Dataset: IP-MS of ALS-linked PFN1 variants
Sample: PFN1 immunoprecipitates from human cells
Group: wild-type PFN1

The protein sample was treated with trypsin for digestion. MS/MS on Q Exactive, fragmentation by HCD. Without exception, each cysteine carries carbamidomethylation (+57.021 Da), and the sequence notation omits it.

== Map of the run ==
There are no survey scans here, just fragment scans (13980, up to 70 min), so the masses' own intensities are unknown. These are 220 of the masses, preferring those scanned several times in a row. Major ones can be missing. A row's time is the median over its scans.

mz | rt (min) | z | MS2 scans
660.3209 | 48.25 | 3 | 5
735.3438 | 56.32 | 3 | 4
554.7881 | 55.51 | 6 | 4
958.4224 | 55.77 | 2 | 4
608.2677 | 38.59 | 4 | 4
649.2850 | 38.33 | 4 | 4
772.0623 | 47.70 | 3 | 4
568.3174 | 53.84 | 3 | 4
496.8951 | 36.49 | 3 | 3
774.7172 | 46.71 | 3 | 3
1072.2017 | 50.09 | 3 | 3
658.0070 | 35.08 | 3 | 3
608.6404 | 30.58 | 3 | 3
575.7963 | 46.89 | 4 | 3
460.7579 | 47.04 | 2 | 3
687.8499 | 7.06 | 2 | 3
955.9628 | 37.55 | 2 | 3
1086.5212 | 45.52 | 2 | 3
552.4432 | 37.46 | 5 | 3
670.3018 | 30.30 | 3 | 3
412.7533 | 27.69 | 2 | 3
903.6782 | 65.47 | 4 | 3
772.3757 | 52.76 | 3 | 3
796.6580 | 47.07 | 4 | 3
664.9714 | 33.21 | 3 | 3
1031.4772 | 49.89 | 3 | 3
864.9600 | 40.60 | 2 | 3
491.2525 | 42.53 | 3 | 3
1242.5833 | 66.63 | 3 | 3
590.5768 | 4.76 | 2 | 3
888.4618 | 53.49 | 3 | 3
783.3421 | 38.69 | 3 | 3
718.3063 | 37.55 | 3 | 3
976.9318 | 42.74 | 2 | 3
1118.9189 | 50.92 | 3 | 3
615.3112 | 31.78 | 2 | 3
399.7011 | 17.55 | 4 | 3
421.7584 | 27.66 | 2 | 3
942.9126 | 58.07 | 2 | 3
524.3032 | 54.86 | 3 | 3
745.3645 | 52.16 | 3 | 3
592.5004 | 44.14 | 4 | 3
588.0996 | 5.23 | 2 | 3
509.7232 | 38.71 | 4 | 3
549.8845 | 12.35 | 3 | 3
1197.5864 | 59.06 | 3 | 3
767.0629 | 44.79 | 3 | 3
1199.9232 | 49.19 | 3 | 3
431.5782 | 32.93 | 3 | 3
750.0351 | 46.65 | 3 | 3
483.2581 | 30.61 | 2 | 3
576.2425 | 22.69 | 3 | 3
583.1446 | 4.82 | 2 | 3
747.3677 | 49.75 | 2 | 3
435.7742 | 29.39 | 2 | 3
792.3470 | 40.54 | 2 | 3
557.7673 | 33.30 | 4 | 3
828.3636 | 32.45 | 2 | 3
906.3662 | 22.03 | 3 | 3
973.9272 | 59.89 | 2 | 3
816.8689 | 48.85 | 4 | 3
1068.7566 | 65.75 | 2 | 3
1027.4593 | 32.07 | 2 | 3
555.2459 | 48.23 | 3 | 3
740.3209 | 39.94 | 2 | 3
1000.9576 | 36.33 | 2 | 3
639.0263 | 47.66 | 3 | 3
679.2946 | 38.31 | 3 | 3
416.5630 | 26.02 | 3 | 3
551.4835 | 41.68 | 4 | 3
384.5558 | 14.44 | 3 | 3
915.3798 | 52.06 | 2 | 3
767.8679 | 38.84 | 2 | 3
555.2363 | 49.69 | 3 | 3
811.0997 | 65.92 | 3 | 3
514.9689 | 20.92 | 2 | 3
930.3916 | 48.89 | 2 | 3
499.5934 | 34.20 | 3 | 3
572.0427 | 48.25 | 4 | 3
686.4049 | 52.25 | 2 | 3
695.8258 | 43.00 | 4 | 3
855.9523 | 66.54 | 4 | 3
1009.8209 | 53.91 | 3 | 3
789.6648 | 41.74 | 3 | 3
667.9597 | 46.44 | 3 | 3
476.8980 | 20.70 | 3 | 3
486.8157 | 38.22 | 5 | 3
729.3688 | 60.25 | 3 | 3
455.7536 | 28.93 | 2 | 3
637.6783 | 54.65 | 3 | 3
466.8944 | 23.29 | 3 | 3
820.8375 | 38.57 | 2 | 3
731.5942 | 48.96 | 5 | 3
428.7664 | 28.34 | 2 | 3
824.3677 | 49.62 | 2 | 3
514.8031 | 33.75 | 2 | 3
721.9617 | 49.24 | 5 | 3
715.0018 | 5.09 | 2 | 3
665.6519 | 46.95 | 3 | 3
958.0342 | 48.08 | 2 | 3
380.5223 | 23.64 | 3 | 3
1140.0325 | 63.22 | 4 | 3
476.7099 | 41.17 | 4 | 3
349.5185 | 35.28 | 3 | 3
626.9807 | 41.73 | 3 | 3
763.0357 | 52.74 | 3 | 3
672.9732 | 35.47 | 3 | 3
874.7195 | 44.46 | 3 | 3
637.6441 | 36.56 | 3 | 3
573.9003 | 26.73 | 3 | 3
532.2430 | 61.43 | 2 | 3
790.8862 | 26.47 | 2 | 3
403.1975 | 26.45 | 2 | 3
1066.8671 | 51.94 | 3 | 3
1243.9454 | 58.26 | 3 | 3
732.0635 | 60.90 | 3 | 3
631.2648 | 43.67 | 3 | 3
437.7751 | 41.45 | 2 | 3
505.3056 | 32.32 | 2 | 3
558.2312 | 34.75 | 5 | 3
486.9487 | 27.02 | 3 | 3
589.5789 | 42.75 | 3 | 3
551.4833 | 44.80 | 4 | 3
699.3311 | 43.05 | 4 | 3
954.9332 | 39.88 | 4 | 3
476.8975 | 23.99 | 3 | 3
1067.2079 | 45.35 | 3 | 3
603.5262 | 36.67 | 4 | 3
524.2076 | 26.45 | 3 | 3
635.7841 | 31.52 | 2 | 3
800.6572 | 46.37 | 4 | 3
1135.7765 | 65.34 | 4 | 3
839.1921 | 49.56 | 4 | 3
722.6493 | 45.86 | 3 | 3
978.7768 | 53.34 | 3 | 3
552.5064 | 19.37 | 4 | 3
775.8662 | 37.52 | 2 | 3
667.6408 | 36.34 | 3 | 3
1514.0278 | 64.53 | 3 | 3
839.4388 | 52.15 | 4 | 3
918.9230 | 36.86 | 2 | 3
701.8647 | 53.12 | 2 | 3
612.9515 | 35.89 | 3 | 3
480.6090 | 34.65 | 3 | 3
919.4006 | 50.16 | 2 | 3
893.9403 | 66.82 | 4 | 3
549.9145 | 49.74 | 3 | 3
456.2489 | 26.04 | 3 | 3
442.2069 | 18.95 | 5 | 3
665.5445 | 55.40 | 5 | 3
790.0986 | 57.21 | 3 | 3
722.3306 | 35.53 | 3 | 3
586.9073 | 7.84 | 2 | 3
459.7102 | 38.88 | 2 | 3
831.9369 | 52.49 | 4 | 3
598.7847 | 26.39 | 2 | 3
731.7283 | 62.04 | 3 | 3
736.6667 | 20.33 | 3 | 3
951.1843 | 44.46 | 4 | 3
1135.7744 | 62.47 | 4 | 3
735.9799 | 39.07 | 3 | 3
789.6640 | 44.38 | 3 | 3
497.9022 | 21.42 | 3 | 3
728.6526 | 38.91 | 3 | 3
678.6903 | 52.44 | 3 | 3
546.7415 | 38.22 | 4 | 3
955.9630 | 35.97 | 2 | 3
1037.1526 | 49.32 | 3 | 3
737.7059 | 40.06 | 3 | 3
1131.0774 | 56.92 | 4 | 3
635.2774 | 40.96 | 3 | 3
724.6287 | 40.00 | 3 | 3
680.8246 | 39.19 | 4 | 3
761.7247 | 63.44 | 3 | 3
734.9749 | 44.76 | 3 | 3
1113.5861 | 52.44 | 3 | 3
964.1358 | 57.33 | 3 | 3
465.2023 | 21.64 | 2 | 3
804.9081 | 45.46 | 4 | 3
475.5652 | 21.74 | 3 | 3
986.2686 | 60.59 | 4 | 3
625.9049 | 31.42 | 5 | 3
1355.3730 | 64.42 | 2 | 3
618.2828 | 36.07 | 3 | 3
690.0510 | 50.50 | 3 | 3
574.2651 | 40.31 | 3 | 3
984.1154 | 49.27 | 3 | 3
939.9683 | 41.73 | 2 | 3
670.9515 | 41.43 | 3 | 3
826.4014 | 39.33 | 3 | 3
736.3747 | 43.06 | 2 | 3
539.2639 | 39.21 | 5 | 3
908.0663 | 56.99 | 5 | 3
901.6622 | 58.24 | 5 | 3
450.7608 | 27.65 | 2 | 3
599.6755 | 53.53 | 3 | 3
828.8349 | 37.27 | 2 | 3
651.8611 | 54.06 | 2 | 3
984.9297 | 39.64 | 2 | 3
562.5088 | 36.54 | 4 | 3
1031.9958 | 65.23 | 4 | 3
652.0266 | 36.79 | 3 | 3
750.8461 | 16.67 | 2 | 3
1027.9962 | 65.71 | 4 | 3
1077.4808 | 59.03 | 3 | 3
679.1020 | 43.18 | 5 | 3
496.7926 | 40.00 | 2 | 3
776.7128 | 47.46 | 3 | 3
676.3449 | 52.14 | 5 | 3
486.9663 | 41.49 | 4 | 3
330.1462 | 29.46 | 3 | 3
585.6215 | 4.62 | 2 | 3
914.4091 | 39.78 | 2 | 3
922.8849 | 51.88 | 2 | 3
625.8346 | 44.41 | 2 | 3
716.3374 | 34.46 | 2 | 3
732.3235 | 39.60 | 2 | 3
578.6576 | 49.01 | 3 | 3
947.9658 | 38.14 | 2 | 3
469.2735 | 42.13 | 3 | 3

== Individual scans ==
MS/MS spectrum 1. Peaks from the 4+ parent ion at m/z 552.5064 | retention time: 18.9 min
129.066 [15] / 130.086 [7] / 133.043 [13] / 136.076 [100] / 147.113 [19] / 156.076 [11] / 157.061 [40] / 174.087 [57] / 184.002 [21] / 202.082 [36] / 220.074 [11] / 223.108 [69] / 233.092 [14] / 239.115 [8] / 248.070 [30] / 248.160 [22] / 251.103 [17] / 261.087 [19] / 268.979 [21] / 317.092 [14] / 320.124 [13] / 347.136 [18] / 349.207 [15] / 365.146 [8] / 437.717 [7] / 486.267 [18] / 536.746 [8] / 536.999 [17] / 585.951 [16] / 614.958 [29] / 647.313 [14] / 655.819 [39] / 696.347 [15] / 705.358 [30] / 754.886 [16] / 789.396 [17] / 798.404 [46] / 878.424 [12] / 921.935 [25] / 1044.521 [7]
First choice: NSYSCSVVHEGLHNHHTTK, 0.99
Matched peaks:
129.066 [15] "none" / 130.086 [7] "y1-NH3" / 133.043 [13] "imm C(cam)" / 136.076 [100] "imm Y" / 147.113 [19] "y1" / 156.076 [11] "none" / 157.061 [40] "none" / 174.087 [57] "a2" / 184.002 [21] "none" / 202.082 [36] "b2" / 220.074 [11] "internal SC-CO" / 223.108 [69] "internal SY-CO" / 233.092 [14] "internal SY-H2O" / 239.115 [8] "internal HT" / 248.070 [30] "internal SC" / 248.160 [22] "y2" / 251.103 [17] "internal SY" / 261.087 [19] "none" / 268.979 [21] "none" / 317.092 [14] "none" / 320.124 [13] "none" / 347.136 [18] "b3-H2O" / 349.207 [15] "y3" / 365.146 [8] "b3" / 437.717 [7] "y7²⁺" / 486.267 [18] "y4" / 536.746 [8] "none" / 536.999 [17] "none" / 585.951 [16] "y15³⁺" / 614.958 [29] "y16³⁺" / 647.313 [14] "y11-NH3²⁺" / 655.819 [39] "y11²⁺" / 696.347 [15] "y12-H2O²⁺" / 705.358 [30] "y12²⁺" / 754.886 [16] "y13²⁺" / 789.396 [17] "y14-H2O²⁺" / 798.404 [46] "y14²⁺" / 878.424 [12] "y15²⁺" / 921.935 [25] "y16²⁺" / 1044.521 [7] "y9"

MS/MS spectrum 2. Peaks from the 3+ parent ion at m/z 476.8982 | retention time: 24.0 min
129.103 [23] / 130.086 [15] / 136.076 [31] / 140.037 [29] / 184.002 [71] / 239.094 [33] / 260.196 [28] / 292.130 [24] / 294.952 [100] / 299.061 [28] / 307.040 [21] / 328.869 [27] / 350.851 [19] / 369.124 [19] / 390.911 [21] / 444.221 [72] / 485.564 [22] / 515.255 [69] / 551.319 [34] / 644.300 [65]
First choice: SRAEAESM[Oxidation]YQIK, 0.90
Matched peaks:
129.103 [23] "y1-H2O" / 130.086 [15] "y1-NH3" / 136.076 [31] "imm Y" / 140.037 [29] "none" / 184.002 [71] "none" / 239.094 [33] "none" / 260.196 [28] "y2" / 292.130 [24] "internal YQ" / 294.952 [100] "none" / 299.061 [28] "none" / 307.040 [21] "none" / 328.869 [27] "none" / 350.851 [19] "none" / 369.124 [19] "none" / 390.911 [21] "none" / 444.221 [72] "b4" / 485.564 [22] "none" / 515.255 [69] "b5" / 551.319 [34] "y4" / 644.300 [65] "b6"

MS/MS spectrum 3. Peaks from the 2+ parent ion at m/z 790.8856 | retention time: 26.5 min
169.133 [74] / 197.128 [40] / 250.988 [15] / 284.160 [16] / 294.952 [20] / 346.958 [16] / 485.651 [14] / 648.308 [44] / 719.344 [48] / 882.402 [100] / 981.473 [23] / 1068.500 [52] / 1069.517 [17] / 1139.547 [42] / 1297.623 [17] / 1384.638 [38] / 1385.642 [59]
First choice: PVSSAASVYAGAGGSGSR, 0.90
Matched peaks:
169.133 [74] "a2" / 197.128 [40] "b2" / 250.988 [15] "none" / 284.160 [16] "b3" / 294.952 [20] "none" / 346.958 [16] "none" / 485.651 [14] "none" / 648.308 [44] "y8" / 719.344 [48] "y9" / 882.402 [100] "y10" / 981.473 [23] "y11" / 1068.500 [52] "y12" / 1069.517 [17] "none" / 1139.547 [42] "y13" / 1297.623 [17] "y15" / 1384.638 [38] "y16" / 1385.642 [59] "y16 13C"

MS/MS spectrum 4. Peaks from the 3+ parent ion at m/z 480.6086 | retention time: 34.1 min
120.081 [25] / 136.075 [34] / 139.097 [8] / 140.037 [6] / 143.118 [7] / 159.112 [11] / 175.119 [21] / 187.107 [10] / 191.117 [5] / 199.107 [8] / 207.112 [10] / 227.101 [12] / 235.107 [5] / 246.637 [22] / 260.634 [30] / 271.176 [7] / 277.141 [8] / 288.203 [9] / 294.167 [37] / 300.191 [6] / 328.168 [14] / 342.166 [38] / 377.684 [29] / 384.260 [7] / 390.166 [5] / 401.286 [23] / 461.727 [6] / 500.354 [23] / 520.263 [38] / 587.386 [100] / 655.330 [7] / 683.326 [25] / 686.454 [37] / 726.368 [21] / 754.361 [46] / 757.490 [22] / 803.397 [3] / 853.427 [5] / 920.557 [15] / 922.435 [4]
First choice: RHPEYAVSVLLR, 0.99
Matched peaks:
120.081 [25] "none" / 136.075 [34] "imm Y" / 139.097 [8] "none" / 140.037 [6] "none" / 143.118 [7] "none" / 159.112 [11] "none" / 175.119 [21] "y1" / 187.107 [10] "b3-H2O²⁺" / 191.117 [5] "none" / 199.107 [8] "internal PE-CO" / 207.112 [10] "internal YA-CO" / 227.101 [12] "internal PE" / 235.107 [5] "internal YA" / 246.637 [22] "none" / 260.634 [30] "b4²⁺" / 271.176 [7] "y2-NH3" / 277.141 [8] "b2-NH3" / 288.203 [9] "y2" / 294.167 [37] "b2" / 300.191 [6] "internal SVL" / 328.168 [14] "none" / 342.166 [38] "b5²⁺" / 377.684 [29] "b6²⁺" / 384.260 [7] "y3-NH3" / 390.166 [5] "internal PEY" / 401.286 [23] "y3" / 461.727 [6] "b8-H2O²⁺" / 500.354 [23] "y4" / 520.263 [38] "b4" / 587.386 [100] "y5" / 655.330 [7] "a5" / 683.326 [25] "b5" / 686.454 [37] "y6" / 726.368 [21] "a6" / 754.361 [46] "b6" / 757.490 [22] "y7" / 803.397 [3] "none" / 853.427 [5] "b7" / 920.557 [15] "y8" / 922.435 [4] "none"

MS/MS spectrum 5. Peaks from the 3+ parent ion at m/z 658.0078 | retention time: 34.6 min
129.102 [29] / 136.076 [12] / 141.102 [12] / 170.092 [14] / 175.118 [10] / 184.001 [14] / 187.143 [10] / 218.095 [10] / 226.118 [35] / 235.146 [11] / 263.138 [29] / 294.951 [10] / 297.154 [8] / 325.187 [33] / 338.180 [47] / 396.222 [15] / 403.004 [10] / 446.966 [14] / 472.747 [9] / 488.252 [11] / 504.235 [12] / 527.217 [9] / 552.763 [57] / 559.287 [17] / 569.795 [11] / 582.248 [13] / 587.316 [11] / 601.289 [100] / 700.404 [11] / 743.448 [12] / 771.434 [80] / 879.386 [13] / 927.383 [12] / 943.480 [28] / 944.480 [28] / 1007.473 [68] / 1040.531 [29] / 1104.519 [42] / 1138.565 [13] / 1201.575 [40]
First choice: APQVYVLPPPEEEM[Oxidation]TKK, 0.90
Matched peaks:
129.102 [29] "y1-H2O" / 136.076 [12] "imm Y" / 141.102 [12] "a2" / 170.092 [14] "none" / 175.118 [10] "none" / 184.001 [14] "none" / 187.143 [10] "none" / 218.095 [10] "none" / 226.118 [35] "internal PQ" / 235.146 [11] "none" / 263.138 [29] "internal VY" / 294.951 [10] "none" / 297.154 [8] "b3" / 325.187 [33] "internal PQV" / 338.180 [47] "none" / 396.222 [15] "b4" / 403.004 [10] "none" / 446.966 [14] "none" / 472.747 [9] "none" / 488.252 [11] "internal PQVY" / 504.235 [12] "y8²⁺" / 527.217 [9] "none" / 552.763 [57] "y9²⁺" / 559.287 [17] "b5" / 569.795 [11] "none" / 582.248 [13] "none" / 587.316 [11] "internal PQVYV" / 601.289 [100] "y10²⁺" / 700.404 [11] "internal PQVYVL" / 743.448 [12] "none" / 771.434 [80] "b7" / 879.386 [13] "none" / 927.383 [12] "none" / 943.480 [28] "none" / 944.480 [28] "none" / 1007.473 [68] "y8" / 1040.531 [29] "none" / 1104.519 [42] "y9" / 1138.565 [13] "none" / 1201.575 [40] "y10"

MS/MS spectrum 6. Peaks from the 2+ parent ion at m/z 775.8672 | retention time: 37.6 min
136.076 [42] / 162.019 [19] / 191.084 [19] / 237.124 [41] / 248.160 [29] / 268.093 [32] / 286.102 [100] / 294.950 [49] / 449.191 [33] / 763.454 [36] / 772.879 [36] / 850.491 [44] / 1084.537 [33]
First choice: DSTYSM[Oxidation]SSTLTLTK, 0.90
Matched peaks:
136.076 [42] "imm Y" / 162.019 [19] "none" / 191.084 [19] "none" / 237.124 [41] "none" / 248.160 [29] "y2" / 268.093 [32] "none" / 286.102 [100] "b3-H2O" / 294.950 [49] "none" / 449.191 [33] "none" / 763.454 [36] "y7" / 772.879 [36] "none" / 850.491 [44] "y8" / 1084.537 [33] "y10"

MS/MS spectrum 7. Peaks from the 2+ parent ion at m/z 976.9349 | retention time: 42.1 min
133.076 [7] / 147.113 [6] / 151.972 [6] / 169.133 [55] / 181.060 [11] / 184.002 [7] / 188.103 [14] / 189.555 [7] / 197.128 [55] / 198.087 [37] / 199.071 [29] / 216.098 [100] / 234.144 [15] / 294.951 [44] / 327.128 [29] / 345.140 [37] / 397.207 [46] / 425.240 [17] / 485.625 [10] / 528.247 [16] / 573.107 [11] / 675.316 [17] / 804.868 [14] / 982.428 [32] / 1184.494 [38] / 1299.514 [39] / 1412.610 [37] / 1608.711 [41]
First choice: NTEPVLDSDGSYFMYSK, 0.99
Matched peaks:
133.076 [7] "none" / 147.113 [6] "y1" / 151.972 [6] "none" / 169.133 [55] "internal PV-CO" / 181.060 [11] "none" / 184.002 [7] "none" / 188.103 [14] "a2" / 189.555 [7] "none" / 197.128 [55] "internal PV" / 198.087 [37] "b2-H2O" / 199.071 [29] "b2-NH3" / 216.098 [100] "b2" / 234.144 [15] "y2" / 294.951 [44] "none" / 327.128 [29] "b3-H2O" / 345.140 [37] "b3" / 397.207 [46] "y3" / 425.240 [17] "internal PVLD" / 485.625 [10] "none" / 528.247 [16] "y4" / 573.107 [11] "none" / 675.316 [17] "y5" / 804.868 [14] "y14²⁺" / 982.428 [32] "y8" / 1184.494 [38] "y10" / 1299.514 [39] "y11" / 1412.610 [37] "y12" / 1608.711 [41] "y14"

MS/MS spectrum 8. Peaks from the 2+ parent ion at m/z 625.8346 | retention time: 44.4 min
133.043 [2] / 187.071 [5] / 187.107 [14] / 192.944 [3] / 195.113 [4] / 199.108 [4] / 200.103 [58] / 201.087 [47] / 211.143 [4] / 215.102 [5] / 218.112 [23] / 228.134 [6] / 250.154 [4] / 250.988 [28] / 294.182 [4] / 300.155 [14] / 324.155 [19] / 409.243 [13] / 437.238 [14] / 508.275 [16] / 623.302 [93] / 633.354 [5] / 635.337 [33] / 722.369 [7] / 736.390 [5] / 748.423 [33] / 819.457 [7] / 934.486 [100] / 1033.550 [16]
First choice: TPLPPELADVQA, 0.99
Matched peaks:
133.043 [2] "none" / 187.071 [5] "internal AD" / 187.107 [14] "internal DV-CO" / 192.944 [3] "none" / 195.113 [4] "internal PP" / 199.108 [4] "b2" / 200.103 [58] "y2-H2O" / 201.087 [47] "y2-NH3" / 211.143 [4] "internal PL" / 215.102 [5] "internal DV" / 218.112 [23] "y2" / 228.134 [6] "internal VQ" / 250.154 [4] "none" / 250.988 [28] "none" / 294.182 [4] "b3-H2O" / 300.155 [14] "y3-NH3" / 324.155 [19] "internal PPE" / 409.243 [13] "b4" / 437.238 [14] "internal LPPE" / 508.275 [16] "internal PPELA" / 623.302 [93] "internal PPELAD" / 633.354 [5] "none" / 635.337 [33] "b6" / 722.369 [7] "none" / 736.390 [5] "none" / 748.423 [33] "b7" / 819.457 [7] "b8" / 934.486 [100] "b9" / 1033.550 [16] "b10"

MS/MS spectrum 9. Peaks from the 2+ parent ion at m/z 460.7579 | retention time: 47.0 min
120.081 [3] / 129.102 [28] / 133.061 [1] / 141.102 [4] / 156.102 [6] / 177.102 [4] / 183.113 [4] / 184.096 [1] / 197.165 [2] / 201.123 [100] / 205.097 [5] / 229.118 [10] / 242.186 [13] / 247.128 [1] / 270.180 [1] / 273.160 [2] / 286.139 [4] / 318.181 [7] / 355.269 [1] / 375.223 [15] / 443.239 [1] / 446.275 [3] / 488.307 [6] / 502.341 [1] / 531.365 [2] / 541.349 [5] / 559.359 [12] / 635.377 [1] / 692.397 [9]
First choice: DIGFIKLD, 0.99
Matched peaks:
120.081 [3] "imm F" / 129.102 [28] "none" / 133.061 [1] "none" / 141.102 [4] "none" / 156.102 [6] "none" / 177.102 [4] "internal GF-CO" / 183.113 [4] "none" / 184.096 [1] "none" / 197.165 [2] "none" / 201.123 [100] "a2" / 205.097 [5] "internal GF" / 229.118 [10] "b2" / 242.186 [13] "internal IK" / 247.128 [1] "y2" / 270.180 [1] "none" / 273.160 [2] "none" / 286.139 [4] "b3" / 318.181 [7] "internal IGF" / 355.269 [1] "internal IKL" / 375.223 [15] "y3" / 443.239 [1] "none" / 446.275 [3] "internal GFIK" / 488.307 [6] "y4" / 502.341 [1] "internal FIKL" / 531.365 [2] "none" / 541.349 [5] "none" / 559.359 [12] "none" / 635.377 [1] "y5" / 692.397 [9] "y6"

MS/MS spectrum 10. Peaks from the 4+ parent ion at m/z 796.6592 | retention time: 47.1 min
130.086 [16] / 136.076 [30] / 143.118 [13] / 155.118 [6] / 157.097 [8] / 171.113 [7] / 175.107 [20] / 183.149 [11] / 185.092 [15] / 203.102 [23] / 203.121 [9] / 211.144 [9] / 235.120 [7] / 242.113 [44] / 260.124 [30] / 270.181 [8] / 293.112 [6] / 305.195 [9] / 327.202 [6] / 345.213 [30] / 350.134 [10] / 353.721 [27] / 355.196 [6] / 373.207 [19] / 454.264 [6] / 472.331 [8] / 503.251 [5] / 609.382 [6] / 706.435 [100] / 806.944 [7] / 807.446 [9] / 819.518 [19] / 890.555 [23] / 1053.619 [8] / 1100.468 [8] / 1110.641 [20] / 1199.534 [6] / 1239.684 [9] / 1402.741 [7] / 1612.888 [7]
First choice: TTGIVMDSGDGVTHTVPIYEGYALPHAILR, 0.90
Matched peaks:
130.086 [16] "none" / 136.076 [30] "imm Y" / 143.118 [13] "internal GI-CO" / 155.118 [6] "none" / 157.097 [8] "internal GV" / 171.113 [7] "internal GI" / 175.107 [20] "a2" / 183.149 [11] "internal PI-CO" / 185.092 [15] "b2-H2O" / 203.102 [23] "b2" / 203.121 [9] "none" / 211.144 [9] "internal PI" / 235.120 [7] "internal PH" / 242.113 [44] "b3-H2O" / 260.124 [30] "b3" / 270.181 [8] "internal GIV" / 293.112 [6] "internal YE" / 305.195 [9] "y5²⁺" / 327.202 [6] "none" / 345.213 [30] "a4" / 350.134 [10] "internal YEG" / 353.721 [27] "y6²⁺" / 355.196 [6] "b4-H2O" / 373.207 [19] "b4" / 454.264 [6] "b5-H2O" / 472.331 [8] "none" / 503.251 [5] "internal PIYE" / 609.382 [6] "y5" / 706.435 [100] "y6" / 806.944 [7] "y14²⁺" / 807.446 [9] "y14²⁺ 13C" / 819.518 [19] "y7" / 890.555 [23] "y8" / 1053.619 [8] "y9" / 1100.468 [8] "none" / 1110.641 [20] "y10" / 1199.534 [6] "none" / 1239.684 [9] "y11" / 1402.741 [7] "y12" / 1612.888 [7] "y14"

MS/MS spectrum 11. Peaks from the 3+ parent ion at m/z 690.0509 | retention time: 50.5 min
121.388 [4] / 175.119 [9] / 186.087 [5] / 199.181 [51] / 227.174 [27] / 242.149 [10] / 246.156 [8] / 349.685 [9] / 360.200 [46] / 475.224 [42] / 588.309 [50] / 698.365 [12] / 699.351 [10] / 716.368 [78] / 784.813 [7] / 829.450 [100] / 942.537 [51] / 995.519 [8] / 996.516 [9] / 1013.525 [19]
First choice: ILTATVDNANILLQIDNAR, 0.99
Matched peaks:
121.388 [4] "none" / 175.119 [9] "y1" / 186.087 [5] "internal NA" / 199.181 [51] "a2" / 227.174 [27] "b2" / 242.149 [10] "internal LQ" / 246.156 [8] "y2" / 349.685 [9] "y6-H2O²⁺" / 360.200 [46] "y3" / 475.224 [42] "y4" / 588.309 [50] "y5" / 698.365 [12] "none" / 699.351 [10] "none" / 716.368 [78] "y6" / 784.813 [7] "none" / 829.450 [100] "y7" / 942.537 [51] "y8" / 995.519 [8] "b10-H2O" / 996.516 [9] "b10-H2O 13C" / 1013.525 [19] "b10"

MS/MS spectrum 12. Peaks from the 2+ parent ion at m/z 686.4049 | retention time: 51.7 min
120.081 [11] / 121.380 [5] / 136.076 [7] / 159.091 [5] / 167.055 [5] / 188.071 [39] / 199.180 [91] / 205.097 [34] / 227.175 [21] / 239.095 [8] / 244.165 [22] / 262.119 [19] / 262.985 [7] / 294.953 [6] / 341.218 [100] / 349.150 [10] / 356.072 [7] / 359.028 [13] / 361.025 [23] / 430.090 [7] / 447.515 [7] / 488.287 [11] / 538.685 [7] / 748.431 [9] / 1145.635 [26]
First choice: LLGGPSVFIFPPK, 0.80; alternatively ILGGPSVFIFPPK, 0.05
I/L variants: identical fragment masses.
Matched peaks (best match):
120.081 [11] "imm F" / 121.380 [5] "none" / 136.076 [7] "none" / 159.091 [5] "none" / 167.055 [5] "none" / 188.071 [39] "none" / 199.180 [91] "a2" / 205.097 [34] "none" / 227.175 [21] "b2" / 239.095 [8] "none" / 244.165 [22] "y2" / 262.119 [19] "none" / 262.985 [7] "none" / 294.953 [6] "none" / 341.218 [100] "b4" / 349.150 [10] "none" / 356.072 [7] "none" / 359.028 [13] "none" / 361.025 [23] "none" / 430.090 [7] "none" / 447.515 [7] "none" / 488.287 [11] "y4" / 538.685 [7] "none" / 748.431 [9] "y6" / 1145.635 [26] "y11"

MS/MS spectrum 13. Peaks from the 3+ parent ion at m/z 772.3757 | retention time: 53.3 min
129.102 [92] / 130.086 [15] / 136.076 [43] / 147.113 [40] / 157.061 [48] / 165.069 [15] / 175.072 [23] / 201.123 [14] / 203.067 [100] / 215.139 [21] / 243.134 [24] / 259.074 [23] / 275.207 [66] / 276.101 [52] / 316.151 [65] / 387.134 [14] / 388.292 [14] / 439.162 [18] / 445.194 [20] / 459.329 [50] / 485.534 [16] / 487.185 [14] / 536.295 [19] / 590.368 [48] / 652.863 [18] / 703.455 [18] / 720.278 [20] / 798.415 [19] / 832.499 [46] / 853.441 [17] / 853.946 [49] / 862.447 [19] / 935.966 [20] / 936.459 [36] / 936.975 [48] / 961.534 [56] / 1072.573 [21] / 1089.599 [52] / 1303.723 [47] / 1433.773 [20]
First choice: SDLEM[Oxidation]QYETLQEELMALKK, 0.99
Matched peaks:
129.102 [92] "y1-H2O" / 130.086 [15] "y1-NH3" / 136.076 [43] "imm Y" / 147.113 [40] "y1" / 157.061 [48] "none" / 165.069 [15] "none" / 175.072 [23] "a2" / 201.123 [14] "none" / 203.067 [100] "b2" / 215.139 [21] "internal TL" / 243.134 [24] "internal LE" / 259.074 [23] "none" / 275.207 [66] "y2" / 276.101 [52] "internal M[Oxidation]Q" / 316.151 [65] "b3" / 387.134 [14] "none" / 388.292 [14] "y3" / 439.162 [18] "internal M[Oxidation]QY" / 445.194 [20] "b4" / 459.329 [50] "y4" / 485.534 [16] "none" / 487.185 [14] "none" / 536.295 [19] "y9-H2O²⁺" / 590.368 [48] "y5" / 652.863 [18] "none" / 703.455 [18] "y6" / 720.278 [20] "b6" / 798.415 [19] "y13²⁺" / 832.499 [46] "y7" / 853.441 [17] "y14-H2O²⁺" / 853.946 [49] "y14-NH3²⁺" / 862.447 [19] "y14²⁺" / 935.966 [20] "y15²⁺" / 936.459 [36] "none" / 936.975 [48] "none" / 961.534 [56] "y8" / 1072.573 [21] "y9-NH3" / 1089.599 [52] "y9" / 1303.723 [47] "y11" / 1433.773 [20] "none"

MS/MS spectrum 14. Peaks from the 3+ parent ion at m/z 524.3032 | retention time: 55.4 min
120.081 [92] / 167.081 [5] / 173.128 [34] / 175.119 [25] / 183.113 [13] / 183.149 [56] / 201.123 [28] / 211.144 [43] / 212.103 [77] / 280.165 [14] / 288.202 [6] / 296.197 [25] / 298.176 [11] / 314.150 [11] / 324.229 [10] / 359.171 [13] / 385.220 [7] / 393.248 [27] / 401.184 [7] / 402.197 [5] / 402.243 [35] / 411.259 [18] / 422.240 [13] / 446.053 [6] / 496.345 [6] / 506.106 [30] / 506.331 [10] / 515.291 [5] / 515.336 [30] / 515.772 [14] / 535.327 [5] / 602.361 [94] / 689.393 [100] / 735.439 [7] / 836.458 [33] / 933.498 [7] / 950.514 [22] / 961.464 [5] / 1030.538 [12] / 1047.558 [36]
First choice: ISLPLPNFSSLNLR, 0.98
Matched peaks:
120.081 [92] "imm F" / 167.081 [5] "none" / 173.128 [34] "a2" / 175.119 [25] "y1" / 183.113 [13] "b2-H2O" / 183.149 [56] "internal LP-CO" / 201.123 [28] "b2" / 211.144 [43] "internal LP" / 212.103 [77] "internal PN" / 280.165 [14] "internal SLP-H2O" / 288.202 [6] "y2" / 296.197 [25] "b3-H2O" / 298.176 [11] "internal SLP" / 314.150 [11] "none" / 324.229 [10] "internal LPL" / 359.171 [13] "internal PNF" / 385.220 [7] "y3-NH3" / 393.248 [27] "b4-H2O" / 401.184 [7] "none" / 402.197 [5] "internal SSLN" / 402.243 [35] "y3" / 411.259 [18] "b4" / 422.240 [13] "internal PLPN" / 446.053 [6] "none" / 496.345 [6] "none" / 506.106 [30] "none" / 506.331 [10] "b5-H2O" / 515.291 [5] "none" / 515.336 [30] "y4" / 515.772 [14] "y9-NH3²⁺" / 535.327 [5] "none" / 602.361 [94] "y5" / 689.393 [100] "y6" / 735.439 [7] "b7" / 836.458 [33] "y7" / 933.498 [7] "none" / 950.514 [22] "y8" / 961.464 [5] "none" / 1030.538 [12] "y9-NH3" / 1047.558 [36] "y9"

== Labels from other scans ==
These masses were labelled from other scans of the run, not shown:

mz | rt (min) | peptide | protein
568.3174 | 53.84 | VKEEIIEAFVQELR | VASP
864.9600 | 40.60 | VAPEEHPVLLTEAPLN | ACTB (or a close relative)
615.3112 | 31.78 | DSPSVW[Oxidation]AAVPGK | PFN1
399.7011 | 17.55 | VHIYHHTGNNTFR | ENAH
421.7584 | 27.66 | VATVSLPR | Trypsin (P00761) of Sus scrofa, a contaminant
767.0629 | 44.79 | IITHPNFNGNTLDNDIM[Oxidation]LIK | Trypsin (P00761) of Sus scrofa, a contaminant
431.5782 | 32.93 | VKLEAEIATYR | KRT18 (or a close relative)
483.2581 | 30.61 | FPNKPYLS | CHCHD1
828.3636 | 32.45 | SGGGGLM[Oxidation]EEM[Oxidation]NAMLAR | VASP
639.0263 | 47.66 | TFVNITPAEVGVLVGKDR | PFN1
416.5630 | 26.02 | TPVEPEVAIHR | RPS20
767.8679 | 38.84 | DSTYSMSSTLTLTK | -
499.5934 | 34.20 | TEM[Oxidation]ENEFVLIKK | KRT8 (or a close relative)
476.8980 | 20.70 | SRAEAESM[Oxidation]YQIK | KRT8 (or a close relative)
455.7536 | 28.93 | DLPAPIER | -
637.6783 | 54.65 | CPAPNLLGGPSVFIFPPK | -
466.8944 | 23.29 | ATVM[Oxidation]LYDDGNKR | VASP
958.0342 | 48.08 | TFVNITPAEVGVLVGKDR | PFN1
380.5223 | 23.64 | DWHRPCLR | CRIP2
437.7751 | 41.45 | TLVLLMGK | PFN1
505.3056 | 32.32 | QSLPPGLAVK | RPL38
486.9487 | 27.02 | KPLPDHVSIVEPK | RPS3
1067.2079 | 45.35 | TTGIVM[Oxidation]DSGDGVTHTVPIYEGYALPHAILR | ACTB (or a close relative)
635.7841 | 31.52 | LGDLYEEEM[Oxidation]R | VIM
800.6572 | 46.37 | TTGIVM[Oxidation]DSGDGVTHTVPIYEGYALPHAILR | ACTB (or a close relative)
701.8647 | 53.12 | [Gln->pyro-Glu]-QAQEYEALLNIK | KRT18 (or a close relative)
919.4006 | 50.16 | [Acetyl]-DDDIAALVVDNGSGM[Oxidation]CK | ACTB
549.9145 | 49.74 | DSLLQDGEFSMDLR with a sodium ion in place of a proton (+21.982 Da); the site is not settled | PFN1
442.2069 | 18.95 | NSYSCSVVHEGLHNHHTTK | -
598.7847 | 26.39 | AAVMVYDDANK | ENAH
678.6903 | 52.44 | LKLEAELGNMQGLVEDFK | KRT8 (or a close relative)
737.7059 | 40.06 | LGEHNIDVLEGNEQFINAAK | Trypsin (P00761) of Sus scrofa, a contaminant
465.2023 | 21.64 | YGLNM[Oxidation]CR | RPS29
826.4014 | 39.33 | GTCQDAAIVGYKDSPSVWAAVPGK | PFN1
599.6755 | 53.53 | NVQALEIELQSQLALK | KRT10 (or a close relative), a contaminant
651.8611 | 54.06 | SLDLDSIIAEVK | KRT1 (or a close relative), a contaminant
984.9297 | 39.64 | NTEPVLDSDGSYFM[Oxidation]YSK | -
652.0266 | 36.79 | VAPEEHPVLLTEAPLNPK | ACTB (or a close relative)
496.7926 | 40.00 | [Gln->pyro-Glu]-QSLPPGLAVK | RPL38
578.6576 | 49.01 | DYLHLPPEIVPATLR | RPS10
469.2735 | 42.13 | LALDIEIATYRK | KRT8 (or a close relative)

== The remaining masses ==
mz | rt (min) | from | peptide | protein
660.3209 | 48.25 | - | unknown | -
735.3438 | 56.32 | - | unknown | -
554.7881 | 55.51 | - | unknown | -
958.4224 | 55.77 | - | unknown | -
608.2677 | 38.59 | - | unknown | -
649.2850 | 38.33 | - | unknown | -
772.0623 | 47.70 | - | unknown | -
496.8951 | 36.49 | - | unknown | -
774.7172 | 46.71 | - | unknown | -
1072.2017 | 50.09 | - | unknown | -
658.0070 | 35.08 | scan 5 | APQVYVLPPPEEEM[Oxidation]TKK | -
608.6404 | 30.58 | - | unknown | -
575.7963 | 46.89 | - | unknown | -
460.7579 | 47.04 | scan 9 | DIGFIKLD | RPS29
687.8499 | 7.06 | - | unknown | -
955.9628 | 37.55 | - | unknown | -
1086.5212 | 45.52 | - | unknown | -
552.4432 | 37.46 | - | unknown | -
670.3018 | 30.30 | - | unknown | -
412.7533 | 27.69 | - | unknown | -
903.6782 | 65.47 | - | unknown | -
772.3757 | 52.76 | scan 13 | SDLEM[Oxidation]QYETLQEELMALKK | KRT9 (or a close relative), a contaminant
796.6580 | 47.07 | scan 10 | TTGIVMDSGDGVTHTVPIYEGYALPHAILR | ACTB (or a close relative)
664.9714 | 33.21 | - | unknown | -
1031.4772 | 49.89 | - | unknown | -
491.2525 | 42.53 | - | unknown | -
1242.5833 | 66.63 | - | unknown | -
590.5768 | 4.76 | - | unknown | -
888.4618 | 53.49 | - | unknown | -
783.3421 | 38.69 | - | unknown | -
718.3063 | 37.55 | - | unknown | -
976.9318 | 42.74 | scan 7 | NTEPVLDSDGSYFMYSK | -
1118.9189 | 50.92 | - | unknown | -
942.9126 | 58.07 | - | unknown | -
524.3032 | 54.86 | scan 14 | ISLPLPNFSSLNLR | VIM
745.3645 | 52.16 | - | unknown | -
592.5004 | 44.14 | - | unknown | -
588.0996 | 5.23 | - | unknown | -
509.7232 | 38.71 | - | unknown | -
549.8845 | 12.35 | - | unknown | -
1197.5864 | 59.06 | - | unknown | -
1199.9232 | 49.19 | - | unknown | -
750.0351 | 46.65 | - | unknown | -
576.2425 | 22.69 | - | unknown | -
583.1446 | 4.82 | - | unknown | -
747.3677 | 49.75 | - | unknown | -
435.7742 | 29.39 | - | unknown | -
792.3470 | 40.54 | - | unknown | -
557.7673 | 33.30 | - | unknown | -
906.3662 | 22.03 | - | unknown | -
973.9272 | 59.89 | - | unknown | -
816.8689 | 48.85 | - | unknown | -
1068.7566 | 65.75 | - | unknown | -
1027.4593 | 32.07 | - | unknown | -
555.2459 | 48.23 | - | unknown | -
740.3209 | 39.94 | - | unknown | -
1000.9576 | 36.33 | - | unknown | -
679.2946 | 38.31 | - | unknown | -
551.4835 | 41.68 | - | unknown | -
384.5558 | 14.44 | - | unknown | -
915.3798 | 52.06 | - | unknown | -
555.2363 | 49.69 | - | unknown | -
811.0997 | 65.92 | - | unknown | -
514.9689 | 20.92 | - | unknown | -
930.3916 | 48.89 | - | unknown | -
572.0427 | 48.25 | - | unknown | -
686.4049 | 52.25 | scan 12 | LLGGPSVFIFPPK (I or L uncertain) | -
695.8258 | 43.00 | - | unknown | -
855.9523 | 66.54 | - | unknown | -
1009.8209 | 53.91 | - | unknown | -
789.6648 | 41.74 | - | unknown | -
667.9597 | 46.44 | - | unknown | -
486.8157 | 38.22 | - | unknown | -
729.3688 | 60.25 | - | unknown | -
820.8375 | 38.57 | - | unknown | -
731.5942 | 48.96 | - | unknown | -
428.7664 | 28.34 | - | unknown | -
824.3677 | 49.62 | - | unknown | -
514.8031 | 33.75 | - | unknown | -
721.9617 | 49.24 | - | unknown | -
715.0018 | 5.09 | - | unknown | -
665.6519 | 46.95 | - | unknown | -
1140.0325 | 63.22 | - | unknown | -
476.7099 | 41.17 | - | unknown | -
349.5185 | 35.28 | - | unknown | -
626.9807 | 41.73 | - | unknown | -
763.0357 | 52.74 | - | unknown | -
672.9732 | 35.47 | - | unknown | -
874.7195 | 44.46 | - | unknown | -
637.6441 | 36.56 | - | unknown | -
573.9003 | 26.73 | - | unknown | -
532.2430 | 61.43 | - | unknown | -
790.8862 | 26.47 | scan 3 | PVSSAASVYAGAGGSGSR | KRT18 (or a close relative)
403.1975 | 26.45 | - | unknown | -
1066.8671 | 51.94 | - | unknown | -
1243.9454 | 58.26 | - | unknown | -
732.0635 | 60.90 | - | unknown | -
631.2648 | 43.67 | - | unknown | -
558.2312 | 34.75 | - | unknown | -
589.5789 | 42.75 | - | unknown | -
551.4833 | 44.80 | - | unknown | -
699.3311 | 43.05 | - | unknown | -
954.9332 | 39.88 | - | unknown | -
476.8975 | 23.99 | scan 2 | SRAEAESM[Oxidation]YQIK | KRT8 (or a close relative)
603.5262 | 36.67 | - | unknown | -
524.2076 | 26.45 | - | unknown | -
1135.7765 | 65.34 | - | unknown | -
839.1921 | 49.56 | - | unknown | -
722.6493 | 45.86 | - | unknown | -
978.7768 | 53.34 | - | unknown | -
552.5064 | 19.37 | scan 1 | NSYSCSVVHEGLHNHHTTK | -
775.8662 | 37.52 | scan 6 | DSTYSM[Oxidation]SSTLTLTK | -
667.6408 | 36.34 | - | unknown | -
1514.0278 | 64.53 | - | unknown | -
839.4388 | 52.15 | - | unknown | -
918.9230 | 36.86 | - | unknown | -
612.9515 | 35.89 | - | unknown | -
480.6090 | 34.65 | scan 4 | RHPEYAVSVLLR | ALB of Bos taurus, a contaminant
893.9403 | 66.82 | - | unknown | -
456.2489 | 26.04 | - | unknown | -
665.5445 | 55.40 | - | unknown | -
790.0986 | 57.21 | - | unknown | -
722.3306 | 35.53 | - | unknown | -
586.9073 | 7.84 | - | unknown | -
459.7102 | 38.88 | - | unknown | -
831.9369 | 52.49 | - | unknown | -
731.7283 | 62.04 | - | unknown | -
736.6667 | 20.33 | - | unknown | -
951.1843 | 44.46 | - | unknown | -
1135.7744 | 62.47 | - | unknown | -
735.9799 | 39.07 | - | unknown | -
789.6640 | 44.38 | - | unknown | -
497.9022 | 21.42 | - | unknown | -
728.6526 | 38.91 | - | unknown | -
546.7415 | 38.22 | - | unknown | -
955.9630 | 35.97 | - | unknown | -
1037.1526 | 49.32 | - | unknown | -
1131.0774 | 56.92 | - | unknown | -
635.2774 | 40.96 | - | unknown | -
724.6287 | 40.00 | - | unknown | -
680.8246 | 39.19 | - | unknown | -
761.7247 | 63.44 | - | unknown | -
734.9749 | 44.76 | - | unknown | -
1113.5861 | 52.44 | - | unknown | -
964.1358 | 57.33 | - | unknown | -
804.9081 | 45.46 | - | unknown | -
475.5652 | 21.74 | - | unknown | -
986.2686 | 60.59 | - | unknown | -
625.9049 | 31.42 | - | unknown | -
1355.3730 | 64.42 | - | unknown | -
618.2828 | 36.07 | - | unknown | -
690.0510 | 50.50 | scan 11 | ILTATVDNANILLQIDNAR | KRT17 (or a close relative), a contaminant
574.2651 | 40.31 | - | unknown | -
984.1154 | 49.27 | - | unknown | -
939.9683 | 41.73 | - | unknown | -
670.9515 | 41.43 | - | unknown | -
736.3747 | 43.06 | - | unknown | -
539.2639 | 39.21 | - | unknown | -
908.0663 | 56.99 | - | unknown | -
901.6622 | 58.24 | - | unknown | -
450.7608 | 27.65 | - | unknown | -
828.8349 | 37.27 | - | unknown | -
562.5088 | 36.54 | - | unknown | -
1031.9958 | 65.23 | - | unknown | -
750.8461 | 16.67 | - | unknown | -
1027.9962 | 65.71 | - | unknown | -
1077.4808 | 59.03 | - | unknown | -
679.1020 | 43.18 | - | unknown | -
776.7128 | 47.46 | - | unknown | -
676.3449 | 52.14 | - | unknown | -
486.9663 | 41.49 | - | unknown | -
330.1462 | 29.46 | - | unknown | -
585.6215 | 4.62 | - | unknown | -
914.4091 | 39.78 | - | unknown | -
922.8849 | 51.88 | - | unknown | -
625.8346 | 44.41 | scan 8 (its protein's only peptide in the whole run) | TPLPPELADVQA | ZNF706 (rests on one peptide)
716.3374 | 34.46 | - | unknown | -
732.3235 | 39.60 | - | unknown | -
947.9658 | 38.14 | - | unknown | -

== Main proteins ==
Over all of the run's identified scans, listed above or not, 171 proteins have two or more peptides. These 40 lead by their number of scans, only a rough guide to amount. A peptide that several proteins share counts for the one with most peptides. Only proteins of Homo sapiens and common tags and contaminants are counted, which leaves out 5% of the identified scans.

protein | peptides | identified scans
Actin, cytoplasmic 1 (ACTB, P60709) | 45 | 261
Profilin-1 (PFN1, P07737) | 25 | 199
Keratin, type II cytoskeletal 8 (KRT8, P05787) | 31 | 109
Vimentin (VIM, P08670) | 42 | 95
Protein enabled homolog (ENAH, Q8N8S7) | 27 | 73
Trypsin (P00761, Sus scrofa), a common contaminant | 20 | 67
Keratin, type II cytoskeletal 1 (KRT1, P04264), a common contaminant | 29 | 59
Keratin, type I cytoskeletal 18 (KRT18, P05783) | 20 | 52
Keratin, type I cytoskeletal 9 (KRT9, P35527), a common contaminant | 24 | 45
Albumin (ALB, P02769, Bos taurus), a common contaminant | 28 | 44
Vasodilator-stimulated phosphoprotein (VASP, P50552) | 16 | 44
Keratin, type II cytoskeletal 7 (KRT7, P08729) | 29 | 43
Keratin, type I cytoskeletal 17 (KRT17, Q04695), a common contaminant | 21 | 36
Protein transport protein Sec16A (SEC16A, O15027) | 32 | 35
Gephyrin (GPHN, Q9NQX3) | 24 | 35
Keratin, type I cytoskeletal 10 (KRT10, P13645), a common contaminant | 22 | 27
Transitional endoplasmic reticulum ATPase (VCP, P55072) | 21 | 24
Small ribosomal subunit protein uS3 (RPS3, P23396) | 11 | 22
Mitogen-activated protein kinase kinase kinase 20 (MAP3K20, Q9NYL2) | 18 | 21
Cysteine-rich protein 2 (CRIP2, P52943) | 9 | 21
Large ribosomal subunit protein eL38 (RPL38, P63173) | 8 | 21
Keratin, type II cytoskeletal 2 epidermal (KRT2, P35908), a common contaminant | 17 | 20
Deubiquitinating protein VCPIP1 (VCPIP1, Q96JH7) | 17 | 20
Heat shock cognate 71 kDa protein (HSPA8, P11142) | 13 | 19
Small ribosomal subunit protein uS14 (RPS29, P62273) | 6 | 17
Small ribosomal subunit protein eS10 (RPS10, P46783) | 8 | 16
Ribonucleoprotein PTB-binding 1 (RAVER1, Q8IY67) | 11 | 15
Small ribosomal subunit protein uS10 (RPS20, P60866) | 6 | 15
Actin, cytoplasmic 2 (ACTG1, P63261) | 2 | 15
CCR4-NOT transcription complex subunit 1 (CNOT1, A5YKK6) | 14 | 14
Cytoplasmic 60S subunit biogenesis factor ZNF622 (ZNF622, Q969S3) | 10 | 14
Phenylalanine--tRNA ligase beta subunit (FARSB, Q9NSD9) | 13 | 13
Small ribosomal subunit protein eS19 (RPS19, P39019) | 10 | 13
Cysteine and glycine-rich protein 1 (CSRP1, P21291) | 9 | 13
Keratin, type I cytoskeletal 19 (KRT19, P08727) | 10 | 12
Ras-related C3 botulinum toxin substrate 1 (RAC1, P63000) | 7 | 12
Keratin, type II cytoskeletal 6A (KRT6A, P02538), a common contaminant | 9 | 10
Small ribosomal subunit protein uS7 (RPS5, P46782) | 6 | 10
Transforming growth factor-beta-induced protein ig-h3 (TGFBI, Q15582) | 9 | 9
Keratin, type I cytoskeletal 14 (KRT14, P02533), a common contaminant | 8 | 9